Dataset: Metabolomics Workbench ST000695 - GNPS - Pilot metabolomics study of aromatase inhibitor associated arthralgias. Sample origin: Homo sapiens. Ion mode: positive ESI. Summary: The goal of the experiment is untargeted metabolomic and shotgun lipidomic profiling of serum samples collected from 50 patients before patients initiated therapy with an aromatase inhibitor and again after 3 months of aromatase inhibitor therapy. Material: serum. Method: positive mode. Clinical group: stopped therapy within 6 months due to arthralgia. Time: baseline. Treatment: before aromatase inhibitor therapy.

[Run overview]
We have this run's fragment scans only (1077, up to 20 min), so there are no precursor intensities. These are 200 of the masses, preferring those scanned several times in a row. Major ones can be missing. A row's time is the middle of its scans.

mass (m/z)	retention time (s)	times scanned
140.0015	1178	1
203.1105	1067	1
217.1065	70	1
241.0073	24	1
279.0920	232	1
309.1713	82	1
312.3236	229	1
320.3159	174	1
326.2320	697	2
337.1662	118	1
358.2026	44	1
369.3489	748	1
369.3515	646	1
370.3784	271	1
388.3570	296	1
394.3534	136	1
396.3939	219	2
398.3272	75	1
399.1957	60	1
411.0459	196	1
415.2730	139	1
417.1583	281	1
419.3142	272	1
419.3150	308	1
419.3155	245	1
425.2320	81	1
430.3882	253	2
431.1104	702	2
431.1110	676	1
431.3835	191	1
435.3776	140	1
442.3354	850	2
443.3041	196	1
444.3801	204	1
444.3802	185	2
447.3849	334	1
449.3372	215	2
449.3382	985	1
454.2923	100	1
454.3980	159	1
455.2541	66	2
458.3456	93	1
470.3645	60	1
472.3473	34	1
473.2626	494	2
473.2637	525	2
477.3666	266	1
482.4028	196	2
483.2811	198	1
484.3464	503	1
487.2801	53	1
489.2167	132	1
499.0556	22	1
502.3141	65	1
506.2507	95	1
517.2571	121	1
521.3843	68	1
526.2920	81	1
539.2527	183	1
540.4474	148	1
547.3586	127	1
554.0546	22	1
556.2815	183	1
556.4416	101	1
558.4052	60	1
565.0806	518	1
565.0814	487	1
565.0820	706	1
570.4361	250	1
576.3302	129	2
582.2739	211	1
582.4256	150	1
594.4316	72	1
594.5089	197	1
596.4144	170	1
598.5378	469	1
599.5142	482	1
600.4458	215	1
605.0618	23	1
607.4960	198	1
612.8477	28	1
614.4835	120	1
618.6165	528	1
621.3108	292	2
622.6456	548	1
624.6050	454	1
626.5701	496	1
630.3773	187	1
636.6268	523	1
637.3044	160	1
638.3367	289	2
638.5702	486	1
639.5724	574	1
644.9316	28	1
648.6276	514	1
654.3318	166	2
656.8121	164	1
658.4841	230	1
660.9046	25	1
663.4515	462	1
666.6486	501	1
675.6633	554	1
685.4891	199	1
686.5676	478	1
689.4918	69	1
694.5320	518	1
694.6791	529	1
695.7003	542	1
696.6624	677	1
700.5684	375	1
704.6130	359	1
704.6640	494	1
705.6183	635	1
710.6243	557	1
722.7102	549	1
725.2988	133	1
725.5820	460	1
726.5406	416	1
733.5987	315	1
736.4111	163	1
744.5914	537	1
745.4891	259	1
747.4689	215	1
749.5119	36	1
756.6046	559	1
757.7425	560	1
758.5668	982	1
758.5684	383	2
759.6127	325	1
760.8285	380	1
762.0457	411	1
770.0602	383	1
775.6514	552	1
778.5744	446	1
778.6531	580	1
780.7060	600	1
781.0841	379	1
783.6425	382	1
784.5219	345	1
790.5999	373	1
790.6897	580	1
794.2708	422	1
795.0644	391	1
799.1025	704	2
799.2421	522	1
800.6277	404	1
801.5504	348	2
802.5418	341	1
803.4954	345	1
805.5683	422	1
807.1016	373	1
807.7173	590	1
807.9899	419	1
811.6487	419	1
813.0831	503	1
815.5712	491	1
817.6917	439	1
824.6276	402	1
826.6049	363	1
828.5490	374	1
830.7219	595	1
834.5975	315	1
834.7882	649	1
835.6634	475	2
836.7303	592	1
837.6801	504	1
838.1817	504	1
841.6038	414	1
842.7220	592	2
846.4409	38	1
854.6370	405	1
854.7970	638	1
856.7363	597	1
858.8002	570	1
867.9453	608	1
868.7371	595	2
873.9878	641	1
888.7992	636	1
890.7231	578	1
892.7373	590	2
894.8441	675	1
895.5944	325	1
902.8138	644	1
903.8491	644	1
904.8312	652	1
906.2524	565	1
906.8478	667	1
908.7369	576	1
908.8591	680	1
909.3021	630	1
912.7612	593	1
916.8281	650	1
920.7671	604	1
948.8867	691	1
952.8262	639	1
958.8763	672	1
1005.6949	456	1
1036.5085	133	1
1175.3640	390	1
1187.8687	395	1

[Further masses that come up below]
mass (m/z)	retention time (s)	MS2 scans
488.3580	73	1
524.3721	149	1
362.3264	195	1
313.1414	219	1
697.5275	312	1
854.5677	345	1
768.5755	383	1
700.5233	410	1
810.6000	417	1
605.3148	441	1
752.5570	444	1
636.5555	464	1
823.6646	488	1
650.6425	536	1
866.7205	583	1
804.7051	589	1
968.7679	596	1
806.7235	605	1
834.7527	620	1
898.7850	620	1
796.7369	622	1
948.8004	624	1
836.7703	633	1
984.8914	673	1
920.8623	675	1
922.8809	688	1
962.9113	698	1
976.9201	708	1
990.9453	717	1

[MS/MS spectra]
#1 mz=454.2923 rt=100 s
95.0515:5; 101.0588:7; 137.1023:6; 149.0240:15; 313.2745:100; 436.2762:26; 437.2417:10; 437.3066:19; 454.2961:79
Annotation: Lipid: LPE 16:0 (C21H44NO7P, [M+H]+). The spectrum gives chain length, not branching or attachment site.
Peak formulas, by exact mass: 149.0240 C8H5O3+ | 313.2745 C19H37O3+ | 454.2961 C21H45NO7P+ precursor

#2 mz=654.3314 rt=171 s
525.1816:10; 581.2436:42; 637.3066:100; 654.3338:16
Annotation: Tentatively CC(C)(C)c1ccc(OP2(=O)OCC3(CO2)COP(=O)(Oc2ccc(C(C)(C)C)cc2C(C)(C)C)OC3)c(C(C)(C)C)c1 (C33H50O8P2, [M+NH4]+).
Possible structures for C33H50O8P2 [M+NH4]+ (probability): 63% CC(C)(C)c1ccc(OP2(=O)OCC3(CO2)COP(=O)(Oc2ccc(C(C)(C)C)cc2C(C)(C)C)OC3)c(C(C)(C)C)c1 | 37% other
Peak formulas, by exact mass: 525.1816 C25H35O8P2+ | 581.2436 C29H43O8P2+ | 637.3066 C33H51O8P2+ | 654.3338 C33H54NO8P2+ precursor

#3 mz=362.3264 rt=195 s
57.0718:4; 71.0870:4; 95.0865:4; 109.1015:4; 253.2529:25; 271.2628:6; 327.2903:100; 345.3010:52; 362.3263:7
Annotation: Probably MG 17:0, C20H40O4, as [M+NH4]+.
Peak formulas, by exact mass: 95.0865 C7H11+ | 109.1015 C8H13+ | 253.2529 C17H33O+ | 271.2628 C17H35O2+ | 327.2903 C20H39O3+ | 345.3010 C20H41O4+ | 362.3263 C20H44NO4+ precursor

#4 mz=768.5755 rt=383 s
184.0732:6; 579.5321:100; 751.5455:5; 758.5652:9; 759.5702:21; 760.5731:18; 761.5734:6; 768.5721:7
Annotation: phosphatidylglycerol (or its isomer BMP); PG 34:0; C40H79O10P; [M+NH4]+.
Peak formulas, by exact mass: 579.5321 C37H71O4+ | 751.5455 C40H80O10P+ | 768.5721 C40H83NO10P+ precursor

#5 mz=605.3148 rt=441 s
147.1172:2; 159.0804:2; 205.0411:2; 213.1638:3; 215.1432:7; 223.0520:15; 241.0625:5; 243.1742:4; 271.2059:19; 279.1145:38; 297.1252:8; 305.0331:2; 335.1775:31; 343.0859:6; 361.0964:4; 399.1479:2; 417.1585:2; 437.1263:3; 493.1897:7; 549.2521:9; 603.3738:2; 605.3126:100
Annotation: [M+H]+ of C33H50O6P2. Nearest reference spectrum Bis (2,4-di-tert-butylphenyl) pentaerythritol diphosphite, CC(C)(C)c1ccc(OP2OCC3(CO2)COP(Oc2ccc(C(C)(C)C)cc2C(C)(C)C)OC3)c(C(C)(C)C)c1; the fit is partial, so an isomer is as likely.
Peak formulas, by exact mass: 159.0804 C11H11O+ | 213.1638 C16H21+ | 215.1432 C15H19O+ | 223.0520 C11H12O3P+ | 243.1742 C17H23O+ | 271.2059 C19H27O+ | 605.3126 C33H51O6P2+ precursor

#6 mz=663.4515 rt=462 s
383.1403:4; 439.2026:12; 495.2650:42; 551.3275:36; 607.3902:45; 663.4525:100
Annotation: [M+H]+ of Tris(2,4-di-tert-butylphenyl)phosphate (C42H63O4P); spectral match. CC(C)(C)c1ccc(OP(=O)(Oc2ccc(C(C)(C)C)cc2C(C)(C)C)Oc2ccc(C(C)(C)C)cc2C(C)(C)C)c(C(C)(C)C)c1.
Peak formulas, by exact mass: 383.1403 C22H24O4P+ | 439.2026 C26H32O4P+ | 495.2650 C30H40O4P+ | 551.3275 C34H48O4P+ | 607.3902 C38H56O4P+ | 663.4525 C42H64O4P+ precursor

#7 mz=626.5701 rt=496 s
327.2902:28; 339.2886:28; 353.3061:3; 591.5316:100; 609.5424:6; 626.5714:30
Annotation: Level 3: DG 17:0_18:1 | C38H72O5 | [M+NH4]+. Double-bond positions are not determined.
Peak formulas, by exact mass: 327.2902 C20H39O3+ | 339.2886 C21H39O3+ | 626.5714 C38H76NO5+ precursor

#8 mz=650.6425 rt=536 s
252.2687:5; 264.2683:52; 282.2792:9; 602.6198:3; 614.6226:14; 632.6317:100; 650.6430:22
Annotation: The fragments point to ceramide: Cer 18:1;O2/24:0, C42H83NO3, [M+H]+.
Peak formulas, by exact mass: 252.2687 C17H34N+ | 264.2683 C18H34N+ | 282.2792 C18H36NO+ | 614.6226 C42H80NO+ | 632.6317 C42H82NO2+ | 650.6430 C42H84NO3+ precursor

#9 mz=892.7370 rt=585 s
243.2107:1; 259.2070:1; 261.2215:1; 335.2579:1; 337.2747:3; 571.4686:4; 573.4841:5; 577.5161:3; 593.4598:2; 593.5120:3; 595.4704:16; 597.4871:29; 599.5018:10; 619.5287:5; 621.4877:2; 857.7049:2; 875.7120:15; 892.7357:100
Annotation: triacylglycerol; TG 54:8; C57H94O6; [M+NH4]+. Only the total of carbons and double bonds is known.
Peak formulas, by exact mass: 261.2215 C18H29O+ | 337.2747 C21H37O3+ | 593.4598 C39H61O4+ | 593.5120 C37H69O5+ | 595.4704 C39H63O4+ | 597.4871 C39H65O4+ | 599.5018 C39H67O4+ | 619.5287 C39H71O5+ | 621.4877 C41H65O4+ | 857.7049 C57H93O5+ | 875.7120 C57H95O6+ | 892.7357 C57H98NO6+ precursor

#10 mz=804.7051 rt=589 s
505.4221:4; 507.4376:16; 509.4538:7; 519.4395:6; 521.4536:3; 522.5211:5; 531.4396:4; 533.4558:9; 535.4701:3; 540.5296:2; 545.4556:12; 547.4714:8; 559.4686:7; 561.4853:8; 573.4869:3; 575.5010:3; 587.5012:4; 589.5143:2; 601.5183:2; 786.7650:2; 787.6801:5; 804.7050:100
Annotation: Level 3: TG 47:3 | C50H90O6 | [M+NH4]+. Sum composition; the individual chains are not resolved.
Peak formulas, by exact mass: 519.4395 C33H59O4+ | 531.4396 C34H59O4+ | 533.4558 C34H61O4+ | 535.4701 C34H63O4+ | 540.5296 C38H68O+• | 545.4556 C35H61O4+ | 547.4714 C35H63O4+ | 561.4853 C36H65O4+ | 573.4869 C37H65O4+ | 575.5010 C37H67O4+ | 587.5012 C38H67O4+ | 601.5183 C39H69O4+ | 787.6801 C50H91O6+ | 804.7050 C50H94NO6+ precursor

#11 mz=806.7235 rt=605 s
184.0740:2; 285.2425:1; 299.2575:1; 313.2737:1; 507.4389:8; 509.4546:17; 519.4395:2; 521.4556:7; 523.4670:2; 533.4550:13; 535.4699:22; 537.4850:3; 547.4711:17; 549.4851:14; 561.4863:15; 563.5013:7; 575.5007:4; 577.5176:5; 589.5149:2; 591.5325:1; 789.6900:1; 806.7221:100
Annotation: Lipid: TG 47:2 (C50H92O6, [M+NH4]+).
Peak formulas, by exact mass: 313.2737 C19H37O3+ | 507.4389 C32H59O4+ | 509.4546 C32H61O4+ | 519.4395 C33H59O4+ | 521.4556 C33H61O4+ | 533.4550 C34H61O4+ | 535.4699 C34H63O4+ | 547.4711 C35H63O4+ | 561.4863 C36H65O4+ | 563.5013 C36H67O4+ | 575.5007 C37H67O4+ | 577.5176 C37H69O4+ | 591.5325 C38H71O4+ | 806.7221 C50H96NO6+ precursor

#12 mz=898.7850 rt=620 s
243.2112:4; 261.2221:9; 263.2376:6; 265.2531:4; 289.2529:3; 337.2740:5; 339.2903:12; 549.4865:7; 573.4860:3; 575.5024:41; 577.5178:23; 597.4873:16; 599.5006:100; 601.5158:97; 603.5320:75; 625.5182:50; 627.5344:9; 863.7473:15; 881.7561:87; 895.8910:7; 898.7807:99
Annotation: [M+NH4]+ of TG 54:5, C57H100O6 (rule-based lipid annotation). Sum composition; the individual chains are not resolved.
Peak formulas, by exact mass: 243.2112 C18H27+ | 261.2221 C18H29O+ | 263.2376 C18H31O+ | 265.2531 C18H33O+ | 337.2740 C21H37O3+ | 339.2903 C21H39O3+ | 549.4865 C35H65O4+ | 575.5024 C37H67O4+ | 577.5178 C37H69O4+ | 597.4873 C39H65O4+ | 599.5006 C39H67O4+ | 603.5320 C39H71O4+ | 625.5182 C41H69O4+ | 627.5344 C41H71O4+ | 863.7473 C57H99O5+ | 881.7561 C57H101O6+ | 898.7807 C57H104NO6+ precursor

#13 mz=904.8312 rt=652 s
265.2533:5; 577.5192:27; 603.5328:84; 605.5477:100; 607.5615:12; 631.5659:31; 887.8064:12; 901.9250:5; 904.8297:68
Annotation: triacylglycerol; TG 54:2; C57H106O6; [M+NH4]+. Only the total of carbons and double bonds is known.
Peak formulas, by exact mass: 265.2533 C18H33O+ | 577.5192 C37H69O4+ | 603.5328 C39H71O4+ | 605.5477 C39H73O4+ | 631.5659 C41H75O4+ | 887.8064 C57H107O6+ | 904.8297 C57H110NO6+ precursor

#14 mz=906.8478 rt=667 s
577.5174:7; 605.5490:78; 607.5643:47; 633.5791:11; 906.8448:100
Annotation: Level 3: TG 54:1 | C57H108O6 | [M+NH4]+.
Peak formulas, by exact mass: 577.5174 C37H69O4+ | 605.5490 C39H73O4+ | 607.5643 C39H75O4+ | 633.5791 C41H77O4+ | 906.8448 C57H112NO6+ precursor

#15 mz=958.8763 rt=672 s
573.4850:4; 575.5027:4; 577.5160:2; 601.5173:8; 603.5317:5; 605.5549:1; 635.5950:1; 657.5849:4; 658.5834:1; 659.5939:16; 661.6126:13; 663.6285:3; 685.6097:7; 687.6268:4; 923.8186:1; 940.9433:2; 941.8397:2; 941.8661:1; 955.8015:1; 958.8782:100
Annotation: Level 3: TG 58:3 | C61H112O6 | [M+NH4]+. Sum composition; the individual chains are not resolved.
Peak formulas, by exact mass: 573.4850 C37H65O4+ | 575.5027 C37H67O4+ | 601.5173 C39H69O4+ | 635.5950 C41H79O4+ | 657.5849 C43H77O4+ | 661.6126 C43H81O4+ | 663.6285 C43H83O4+ | 685.6097 C45H81O4+ | 687.6268 C45H83O4+ | 958.8782 C61H116NO6+ precursor

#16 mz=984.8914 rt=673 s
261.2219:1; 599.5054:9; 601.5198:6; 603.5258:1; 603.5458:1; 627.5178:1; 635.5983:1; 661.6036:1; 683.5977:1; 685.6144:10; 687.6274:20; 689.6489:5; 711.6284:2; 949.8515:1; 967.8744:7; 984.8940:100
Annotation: triacylglycerol; TG 60:4; C63H114O6; [M+NH4]+. Sum composition; the individual chains are not resolved.
Peak formulas, by exact mass: 599.5054 C39H67O4+ | 601.5198 C39H69O4+ | 683.5977 C45H79O4+ | 685.6144 C45H81O4+ | 687.6274 C45H83O4+ | 689.6489 C45H85O4+ | 711.6284 C47H83O4+ | 967.8744 C63H115O6+ | 984.8940 C63H118NO6+ precursor

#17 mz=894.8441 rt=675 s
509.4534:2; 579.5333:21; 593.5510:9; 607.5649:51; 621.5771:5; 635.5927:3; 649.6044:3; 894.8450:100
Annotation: Lipid: TG 53:0 (C56H108O6, [M+NH4]+).
Peak formulas, by exact mass: 579.5333 C37H71O4+ | 593.5510 C38H73O4+ | 607.5649 C39H75O4+ | 894.8450 C56H112NO6+ precursor

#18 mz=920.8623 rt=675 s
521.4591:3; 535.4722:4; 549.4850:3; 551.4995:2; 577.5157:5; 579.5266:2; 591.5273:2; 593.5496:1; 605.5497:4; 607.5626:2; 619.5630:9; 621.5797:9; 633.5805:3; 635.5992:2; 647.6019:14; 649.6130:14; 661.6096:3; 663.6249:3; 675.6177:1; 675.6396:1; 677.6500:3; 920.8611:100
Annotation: [M+NH4]+ of TG 55:1, C58H110O6 (rule-based lipid annotation).
Peak formulas, by exact mass: 521.4591 C33H61O4+ | 535.4722 C34H63O4+ | 591.5273 C37H69NO4+• | 593.5496 C38H73O4+ | 605.5497 C39H73O4+ | 621.5797 C40H77O4+ | 633.5805 C41H77O4+ | 635.5992 C41H79O4+ | 647.6019 C42H79O4+ | 649.6130 C42H81O4+ | 675.6177 C43H81NO4+• | 677.6500 C44H85O4+ | 920.8611 C58H114NO6+ precursor

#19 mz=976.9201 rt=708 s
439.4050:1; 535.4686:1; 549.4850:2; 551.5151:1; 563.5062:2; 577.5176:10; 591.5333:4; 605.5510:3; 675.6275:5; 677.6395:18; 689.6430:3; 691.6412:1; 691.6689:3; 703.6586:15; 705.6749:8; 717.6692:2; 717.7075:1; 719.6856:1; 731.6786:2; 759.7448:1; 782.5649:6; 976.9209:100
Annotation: [M+NH4]+ of TG 59:1, C62H118O6 (rule-based lipid annotation).
Peak formulas, by exact mass: 563.5062 C36H67O4+ | 577.5176 C37H69O4+ | 591.5333 C38H71O4+ | 605.5510 C39H73O4+ | 675.6275 C44H83O4+ | 689.6430 C45H85O4+ | 703.6586 C46H87O4+ | 705.6749 C46H89O4+ | 717.6692 C46H87NO4+• | 731.6786 C47H89NO4+• | 976.9209 C62H122NO6+ precursor

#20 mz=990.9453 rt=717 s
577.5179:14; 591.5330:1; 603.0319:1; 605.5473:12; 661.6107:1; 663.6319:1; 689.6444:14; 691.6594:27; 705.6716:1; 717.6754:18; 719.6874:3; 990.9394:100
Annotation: Lipid: TG 60:1 (C63H120O6, [M+NH4]+).
Peak formulas, by exact mass: 577.5179 C37H69O4+ | 689.6444 C45H85O4+ | 691.6594 C45H87O4+ | 717.6754 C47H89O4+ | 990.9394 C63H124NO6+ precursor

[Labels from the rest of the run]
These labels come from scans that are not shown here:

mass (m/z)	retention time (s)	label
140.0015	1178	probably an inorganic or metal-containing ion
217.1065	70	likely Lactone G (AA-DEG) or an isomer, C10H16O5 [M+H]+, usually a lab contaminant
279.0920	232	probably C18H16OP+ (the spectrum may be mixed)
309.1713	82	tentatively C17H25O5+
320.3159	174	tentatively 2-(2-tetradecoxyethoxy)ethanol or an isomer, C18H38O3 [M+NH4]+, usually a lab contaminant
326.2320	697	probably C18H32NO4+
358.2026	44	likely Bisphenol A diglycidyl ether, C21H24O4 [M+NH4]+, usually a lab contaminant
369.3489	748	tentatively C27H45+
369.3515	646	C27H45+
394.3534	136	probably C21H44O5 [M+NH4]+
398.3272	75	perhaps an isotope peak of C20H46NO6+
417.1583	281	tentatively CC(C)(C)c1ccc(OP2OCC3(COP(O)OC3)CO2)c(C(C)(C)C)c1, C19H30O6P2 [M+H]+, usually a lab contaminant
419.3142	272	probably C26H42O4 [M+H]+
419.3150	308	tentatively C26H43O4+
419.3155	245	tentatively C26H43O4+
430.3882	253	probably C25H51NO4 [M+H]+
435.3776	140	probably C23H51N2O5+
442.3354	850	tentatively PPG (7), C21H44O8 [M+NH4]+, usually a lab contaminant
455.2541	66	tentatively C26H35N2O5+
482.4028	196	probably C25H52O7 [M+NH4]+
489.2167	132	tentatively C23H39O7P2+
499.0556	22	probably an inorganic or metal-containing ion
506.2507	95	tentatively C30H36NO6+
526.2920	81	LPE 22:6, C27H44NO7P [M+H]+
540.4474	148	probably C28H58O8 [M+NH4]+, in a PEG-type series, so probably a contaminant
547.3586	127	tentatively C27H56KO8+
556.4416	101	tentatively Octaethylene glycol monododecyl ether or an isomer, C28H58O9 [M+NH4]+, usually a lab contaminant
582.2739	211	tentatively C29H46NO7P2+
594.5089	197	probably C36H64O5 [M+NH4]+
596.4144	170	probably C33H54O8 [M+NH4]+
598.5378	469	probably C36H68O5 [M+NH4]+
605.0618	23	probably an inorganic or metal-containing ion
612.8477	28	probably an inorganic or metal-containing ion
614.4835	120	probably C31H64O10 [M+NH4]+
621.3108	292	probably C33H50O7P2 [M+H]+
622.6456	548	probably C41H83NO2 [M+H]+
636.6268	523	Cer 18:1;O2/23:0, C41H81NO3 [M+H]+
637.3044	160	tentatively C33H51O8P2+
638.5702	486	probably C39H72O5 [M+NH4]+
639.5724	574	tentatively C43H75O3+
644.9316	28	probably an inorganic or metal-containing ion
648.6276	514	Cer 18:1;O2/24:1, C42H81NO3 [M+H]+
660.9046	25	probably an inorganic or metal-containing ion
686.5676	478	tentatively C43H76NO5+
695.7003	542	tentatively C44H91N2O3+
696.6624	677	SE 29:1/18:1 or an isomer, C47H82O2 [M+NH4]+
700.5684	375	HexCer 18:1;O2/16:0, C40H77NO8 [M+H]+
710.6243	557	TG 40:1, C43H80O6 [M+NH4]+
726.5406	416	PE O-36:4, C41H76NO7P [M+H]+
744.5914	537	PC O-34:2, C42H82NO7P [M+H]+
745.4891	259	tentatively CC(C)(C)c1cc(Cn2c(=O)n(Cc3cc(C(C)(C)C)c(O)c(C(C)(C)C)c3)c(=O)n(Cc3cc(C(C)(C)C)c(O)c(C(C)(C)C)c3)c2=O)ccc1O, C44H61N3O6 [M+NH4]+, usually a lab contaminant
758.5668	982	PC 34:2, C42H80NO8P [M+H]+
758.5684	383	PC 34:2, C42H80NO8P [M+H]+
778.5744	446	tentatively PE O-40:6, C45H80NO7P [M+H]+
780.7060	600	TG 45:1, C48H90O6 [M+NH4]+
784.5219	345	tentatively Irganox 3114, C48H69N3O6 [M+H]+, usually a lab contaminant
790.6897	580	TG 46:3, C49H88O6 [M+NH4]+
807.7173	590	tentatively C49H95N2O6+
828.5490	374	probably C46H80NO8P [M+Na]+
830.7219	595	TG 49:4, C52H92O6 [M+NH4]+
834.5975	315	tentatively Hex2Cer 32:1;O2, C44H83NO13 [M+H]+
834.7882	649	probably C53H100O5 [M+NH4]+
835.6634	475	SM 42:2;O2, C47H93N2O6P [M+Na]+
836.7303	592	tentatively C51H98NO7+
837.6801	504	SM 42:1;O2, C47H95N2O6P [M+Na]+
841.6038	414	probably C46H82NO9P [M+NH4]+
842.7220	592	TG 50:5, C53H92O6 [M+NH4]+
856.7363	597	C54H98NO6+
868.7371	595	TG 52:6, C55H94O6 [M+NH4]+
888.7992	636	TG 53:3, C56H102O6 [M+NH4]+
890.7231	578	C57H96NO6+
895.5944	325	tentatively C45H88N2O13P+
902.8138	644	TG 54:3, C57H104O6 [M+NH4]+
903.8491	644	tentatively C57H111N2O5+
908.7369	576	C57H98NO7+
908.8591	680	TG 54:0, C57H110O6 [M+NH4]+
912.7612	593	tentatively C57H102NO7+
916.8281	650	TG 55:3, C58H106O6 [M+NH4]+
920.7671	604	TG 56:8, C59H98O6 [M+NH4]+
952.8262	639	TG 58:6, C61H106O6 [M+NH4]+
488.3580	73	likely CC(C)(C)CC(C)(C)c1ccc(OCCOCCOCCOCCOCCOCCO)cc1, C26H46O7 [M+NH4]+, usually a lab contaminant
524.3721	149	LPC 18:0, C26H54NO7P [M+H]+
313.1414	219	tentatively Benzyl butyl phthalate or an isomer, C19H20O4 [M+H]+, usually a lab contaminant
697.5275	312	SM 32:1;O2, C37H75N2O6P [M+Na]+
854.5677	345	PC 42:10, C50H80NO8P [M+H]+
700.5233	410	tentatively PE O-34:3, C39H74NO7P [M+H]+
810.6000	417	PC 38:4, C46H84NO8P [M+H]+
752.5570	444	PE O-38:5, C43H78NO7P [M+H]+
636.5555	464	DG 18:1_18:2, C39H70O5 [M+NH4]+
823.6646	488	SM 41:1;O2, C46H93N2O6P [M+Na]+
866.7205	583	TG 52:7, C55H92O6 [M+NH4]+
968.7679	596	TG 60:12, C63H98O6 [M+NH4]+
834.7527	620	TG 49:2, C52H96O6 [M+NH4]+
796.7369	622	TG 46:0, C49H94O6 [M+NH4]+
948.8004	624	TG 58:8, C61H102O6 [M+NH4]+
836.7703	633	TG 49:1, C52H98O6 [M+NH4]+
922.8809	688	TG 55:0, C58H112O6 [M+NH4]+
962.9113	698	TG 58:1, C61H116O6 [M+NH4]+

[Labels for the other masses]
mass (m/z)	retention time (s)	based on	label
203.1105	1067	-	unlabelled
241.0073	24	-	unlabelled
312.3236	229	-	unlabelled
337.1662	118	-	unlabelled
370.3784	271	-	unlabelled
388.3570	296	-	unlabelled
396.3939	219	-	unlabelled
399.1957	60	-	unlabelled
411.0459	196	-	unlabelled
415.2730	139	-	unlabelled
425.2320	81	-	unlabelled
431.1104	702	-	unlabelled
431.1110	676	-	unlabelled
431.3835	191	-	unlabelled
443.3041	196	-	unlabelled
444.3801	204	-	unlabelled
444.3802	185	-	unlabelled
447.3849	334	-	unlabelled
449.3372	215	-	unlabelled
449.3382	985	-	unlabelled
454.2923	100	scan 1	LPE 16:0, C21H44NO7P [M+H]+
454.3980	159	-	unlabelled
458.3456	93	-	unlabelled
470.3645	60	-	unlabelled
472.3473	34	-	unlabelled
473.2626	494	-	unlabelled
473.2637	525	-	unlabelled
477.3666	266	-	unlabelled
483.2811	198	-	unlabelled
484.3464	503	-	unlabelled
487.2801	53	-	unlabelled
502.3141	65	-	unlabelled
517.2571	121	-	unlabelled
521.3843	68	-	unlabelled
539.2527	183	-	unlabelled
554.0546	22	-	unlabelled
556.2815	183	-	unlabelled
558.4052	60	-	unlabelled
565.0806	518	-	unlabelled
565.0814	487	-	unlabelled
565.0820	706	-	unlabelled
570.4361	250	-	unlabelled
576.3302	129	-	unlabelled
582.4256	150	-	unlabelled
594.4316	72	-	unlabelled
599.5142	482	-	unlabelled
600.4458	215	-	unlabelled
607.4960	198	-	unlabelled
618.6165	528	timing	probably [M+H-H2O]+ of the molecule that gives 636.6268 (Cer 18:1;O2/23:0)
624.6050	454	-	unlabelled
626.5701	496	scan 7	DG 17:0_18:1, C38H72O5 [M+NH4]+
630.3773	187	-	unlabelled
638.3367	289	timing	probably [M+NH4]+ of the molecule that gives 621.3108 (C33H50O7P2)
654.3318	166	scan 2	tentatively CC(C)(C)c1ccc(OP2(=O)OCC3(CO2)COP(=O)(Oc2ccc(C(C)(C)C)cc2C(C)(C)C)OC3)c(C(C)(C)C)c1, C33H50O8P2 [M+NH4]+, usually a lab contaminant
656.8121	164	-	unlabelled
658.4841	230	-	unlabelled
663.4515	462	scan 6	putatively Tris(2,4-di-tert-butylphenyl)phosphate, C42H63O4P [M+H]+, usually a lab contaminant
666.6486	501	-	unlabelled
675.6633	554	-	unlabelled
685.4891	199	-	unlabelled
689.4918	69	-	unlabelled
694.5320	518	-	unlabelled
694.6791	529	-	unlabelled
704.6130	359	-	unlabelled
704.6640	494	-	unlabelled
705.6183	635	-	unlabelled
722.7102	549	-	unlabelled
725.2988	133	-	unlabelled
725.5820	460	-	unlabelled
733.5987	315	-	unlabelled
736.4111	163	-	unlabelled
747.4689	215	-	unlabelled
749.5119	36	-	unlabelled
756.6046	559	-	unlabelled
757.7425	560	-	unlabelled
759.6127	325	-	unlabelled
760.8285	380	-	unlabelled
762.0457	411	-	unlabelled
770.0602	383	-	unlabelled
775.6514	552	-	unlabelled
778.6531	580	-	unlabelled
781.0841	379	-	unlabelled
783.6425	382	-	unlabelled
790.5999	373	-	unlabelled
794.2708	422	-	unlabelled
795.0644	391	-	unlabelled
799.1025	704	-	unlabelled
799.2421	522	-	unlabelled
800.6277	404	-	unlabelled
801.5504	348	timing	probably [M+NH4]+ of the molecule that gives 784.5219 (tentatively Irganox 3114), usually a lab contaminant
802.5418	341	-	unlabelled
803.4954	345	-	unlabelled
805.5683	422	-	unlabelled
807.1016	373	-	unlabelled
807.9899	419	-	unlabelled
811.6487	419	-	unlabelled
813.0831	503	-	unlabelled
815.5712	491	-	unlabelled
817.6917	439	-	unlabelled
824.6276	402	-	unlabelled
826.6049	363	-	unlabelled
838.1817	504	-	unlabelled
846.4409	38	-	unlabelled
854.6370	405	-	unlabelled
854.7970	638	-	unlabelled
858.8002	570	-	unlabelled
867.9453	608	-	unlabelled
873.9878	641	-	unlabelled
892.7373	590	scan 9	TG 54:8, C57H94O6 [M+NH4]+
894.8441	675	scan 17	TG 53:0, C56H108O6 [M+NH4]+
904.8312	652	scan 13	TG 54:2, C57H106O6 [M+NH4]+
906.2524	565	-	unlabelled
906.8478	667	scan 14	TG 54:1, C57H108O6 [M+NH4]+
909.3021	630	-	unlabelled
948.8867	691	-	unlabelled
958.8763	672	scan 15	TG 58:3, C61H112O6 [M+NH4]+
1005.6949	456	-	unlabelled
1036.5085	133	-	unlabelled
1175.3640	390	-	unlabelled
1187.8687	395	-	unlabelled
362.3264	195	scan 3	likely MG 17:0, C20H40O4 [M+NH4]+
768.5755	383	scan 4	PG 34:0 or its isomer BMP, C40H79O10P [M+NH4]+
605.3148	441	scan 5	tentatively Bis (2,4-di-tert-butylphenyl) pentaerythritol diphosphite or an isomer, C33H50O6P2 [M+H]+, usually a lab contaminant
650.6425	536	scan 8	Cer 18:1;O2/24:0, C42H83NO3 [M+H]+
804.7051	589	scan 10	TG 47:3, C50H90O6 [M+NH4]+
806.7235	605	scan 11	TG 47:2, C50H92O6 [M+NH4]+
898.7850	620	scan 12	TG 54:5, C57H100O6 [M+NH4]+
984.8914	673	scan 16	TG 60:4, C63H114O6 [M+NH4]+
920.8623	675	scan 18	TG 55:1, C58H110O6 [M+NH4]+
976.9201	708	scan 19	TG 59:1, C62H118O6 [M+NH4]+
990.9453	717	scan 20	TG 60:1, C63H120O6 [M+NH4]+

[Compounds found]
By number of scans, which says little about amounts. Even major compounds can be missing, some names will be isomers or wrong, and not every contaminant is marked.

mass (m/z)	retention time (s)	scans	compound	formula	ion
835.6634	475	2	SM 42:2;O2	C47H93N2O6P	[M+Na]+
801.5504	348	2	tentatively Irganox 3114, usually a lab contaminant	C48H69N3O6	probably [M+NH4]+
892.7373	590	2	TG 54:8	C57H94O6	[M+NH4]+
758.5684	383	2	PC 34:2	C42H80NO8P	[M+H]+
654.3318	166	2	tentatively CC(C)(C)c1ccc(OP2(=O)OCC3(CO2)COP(=O)(Oc2ccc(C(C)(C)C)cc2C(C)(C)C)OC3)c(C(C)(C)C)c1, usually a lab contaminant	C33H50O8P2	[M+NH4]+
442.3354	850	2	tentatively PPG (7), usually a lab contaminant	C21H44O8	[M+NH4]+
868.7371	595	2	TG 52:6	C55H94O6	[M+NH4]+
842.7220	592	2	TG 50:5	C53H92O6	[M+NH4]+
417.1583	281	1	tentatively CC(C)(C)c1ccc(OP2OCC3(COP(O)OC3)CO2)c(C(C)(C)C)c1, usually a lab contaminant	C19H30O6P2	[M+H]+
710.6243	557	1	TG 40:1	C43H80O6	[M+NH4]+
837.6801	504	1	SM 42:1;O2	C47H95N2O6P	[M+Na]+
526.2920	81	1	LPE 22:6	C27H44NO7P	[M+H]+
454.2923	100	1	LPE 16:0	C21H44NO7P	[M+H]+
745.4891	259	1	tentatively CC(C)(C)c1cc(Cn2c(=O)n(Cc3cc(C(C)(C)C)c(O)c(C(C)(C)C)c3)c(=O)n(Cc3cc(C(C)(C)C)c(O)c(C(C)(C)C)c3)c2=O)ccc1O, usually a lab contaminant	C44H61N3O6	[M+NH4]+
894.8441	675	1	TG 53:0	C56H108O6	[M+NH4]+
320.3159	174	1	tentatively 2-(2-tetradecoxyethoxy)ethanol or an isomer, usually a lab contaminant	C18H38O3	[M+NH4]+
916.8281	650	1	TG 55:3	C58H106O6	[M+NH4]+
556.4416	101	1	tentatively Octaethylene glycol monododecyl ether or an isomer, usually a lab contaminant	C28H58O9	[M+NH4]+
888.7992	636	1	TG 53:3	C56H102O6	[M+NH4]+
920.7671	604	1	TG 56:8	C59H98O6	[M+NH4]+
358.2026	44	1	likely Bisphenol A diglycidyl ether, usually a lab contaminant	C21H24O4	[M+NH4]+
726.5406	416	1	PE O-36:4	C41H76NO7P	[M+H]+
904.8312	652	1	TG 54:2	C57H106O6	[M+NH4]+
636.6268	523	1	Cer 18:1;O2/23:0	C41H81NO3	[M+H]+
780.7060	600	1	TG 45:1	C48H90O6	[M+NH4]+
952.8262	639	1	TG 58:6	C61H106O6	[M+NH4]+
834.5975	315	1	tentatively Hex2Cer 32:1;O2	C44H83NO13	[M+H]+
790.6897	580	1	TG 46:3	C49H88O6	[M+NH4]+
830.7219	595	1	TG 49:4	C52H92O6	[M+NH4]+
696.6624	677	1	SE 29:1/18:1 or an isomer	C47H82O2	[M+NH4]+
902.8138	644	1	TG 54:3	C57H104O6	[M+NH4]+
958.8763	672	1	TG 58:3	C61H112O6	[M+NH4]+
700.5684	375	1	HexCer 18:1;O2/16:0	C40H77NO8	[M+H]+
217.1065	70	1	likely Lactone G (AA-DEG) or an isomer, usually a lab contaminant	C10H16O5	[M+H]+
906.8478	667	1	TG 54:1	C57H108O6	[M+NH4]+
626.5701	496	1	DG 17:0_18:1	C38H72O5	[M+NH4]+
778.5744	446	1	tentatively PE O-40:6	C45H80NO7P	[M+H]+
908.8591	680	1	TG 54:0	C57H110O6	[M+NH4]+
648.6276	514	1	Cer 18:1;O2/24:1	C42H81NO3	[M+H]+
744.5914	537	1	PC O-34:2	C42H82NO7P	[M+H]+
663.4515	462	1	putatively Tris(2,4-di-tert-butylphenyl)phosphate, usually a lab contaminant	C42H63O4P	[M+H]+
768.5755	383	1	PG 34:0 or its isomer BMP	C40H79O10P	[M+NH4]+
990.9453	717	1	TG 60:1	C63H120O6	[M+NH4]+
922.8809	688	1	TG 55:0	C58H112O6	[M+NH4]+
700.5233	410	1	tentatively PE O-34:3	C39H74NO7P	[M+H]+
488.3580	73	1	likely CC(C)(C)CC(C)(C)c1ccc(OCCOCCOCCOCCOCCOCCO)cc1, usually a lab contaminant	C26H46O7	[M+NH4]+
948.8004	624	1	TG 58:8	C61H102O6	[M+NH4]+
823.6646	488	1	SM 41:1;O2	C46H93N2O6P	[M+Na]+
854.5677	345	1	PC 42:10	C50H80NO8P	[M+H]+
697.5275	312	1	SM 32:1;O2	C37H75N2O6P	[M+Na]+
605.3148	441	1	tentatively Bis (2,4-di-tert-butylphenyl) pentaerythritol diphosphite or an isomer, usually a lab contaminant	C33H50O6P2	[M+H]+
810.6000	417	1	PC 38:4	C46H84NO8P	[M+H]+
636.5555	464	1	DG 18:1_18:2	C39H70O5	[M+NH4]+
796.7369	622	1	TG 46:0	C49H94O6	[M+NH4]+
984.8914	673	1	TG 60:4	C63H114O6	[M+NH4]+
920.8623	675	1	TG 55:1	C58H110O6	[M+NH4]+
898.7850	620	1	TG 54:5	C57H100O6	[M+NH4]+
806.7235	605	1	TG 47:2	C50H92O6	[M+NH4]+
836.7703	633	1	TG 49:1	C52H98O6	[M+NH4]+
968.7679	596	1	TG 60:12	C63H98O6	[M+NH4]+
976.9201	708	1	TG 59:1	C62H118O6	[M+NH4]+
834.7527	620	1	TG 49:2	C52H96O6	[M+NH4]+
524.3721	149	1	LPC 18:0	C26H54NO7P	[M+H]+
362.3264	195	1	likely MG 17:0	C20H40O4	[M+NH4]+
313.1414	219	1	tentatively Benzyl butyl phthalate or an isomer, usually a lab contaminant	C19H20O4	[M+H]+
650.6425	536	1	Cer 18:1;O2/24:0	C42H83NO3	[M+H]+
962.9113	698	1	TG 58:1	C61H116O6	[M+NH4]+
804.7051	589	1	TG 47:3	C50H90O6	[M+NH4]+
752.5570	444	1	PE O-38:5	C43H78NO7P	[M+H]+
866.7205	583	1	TG 52:7	C55H92O6	[M+NH4]+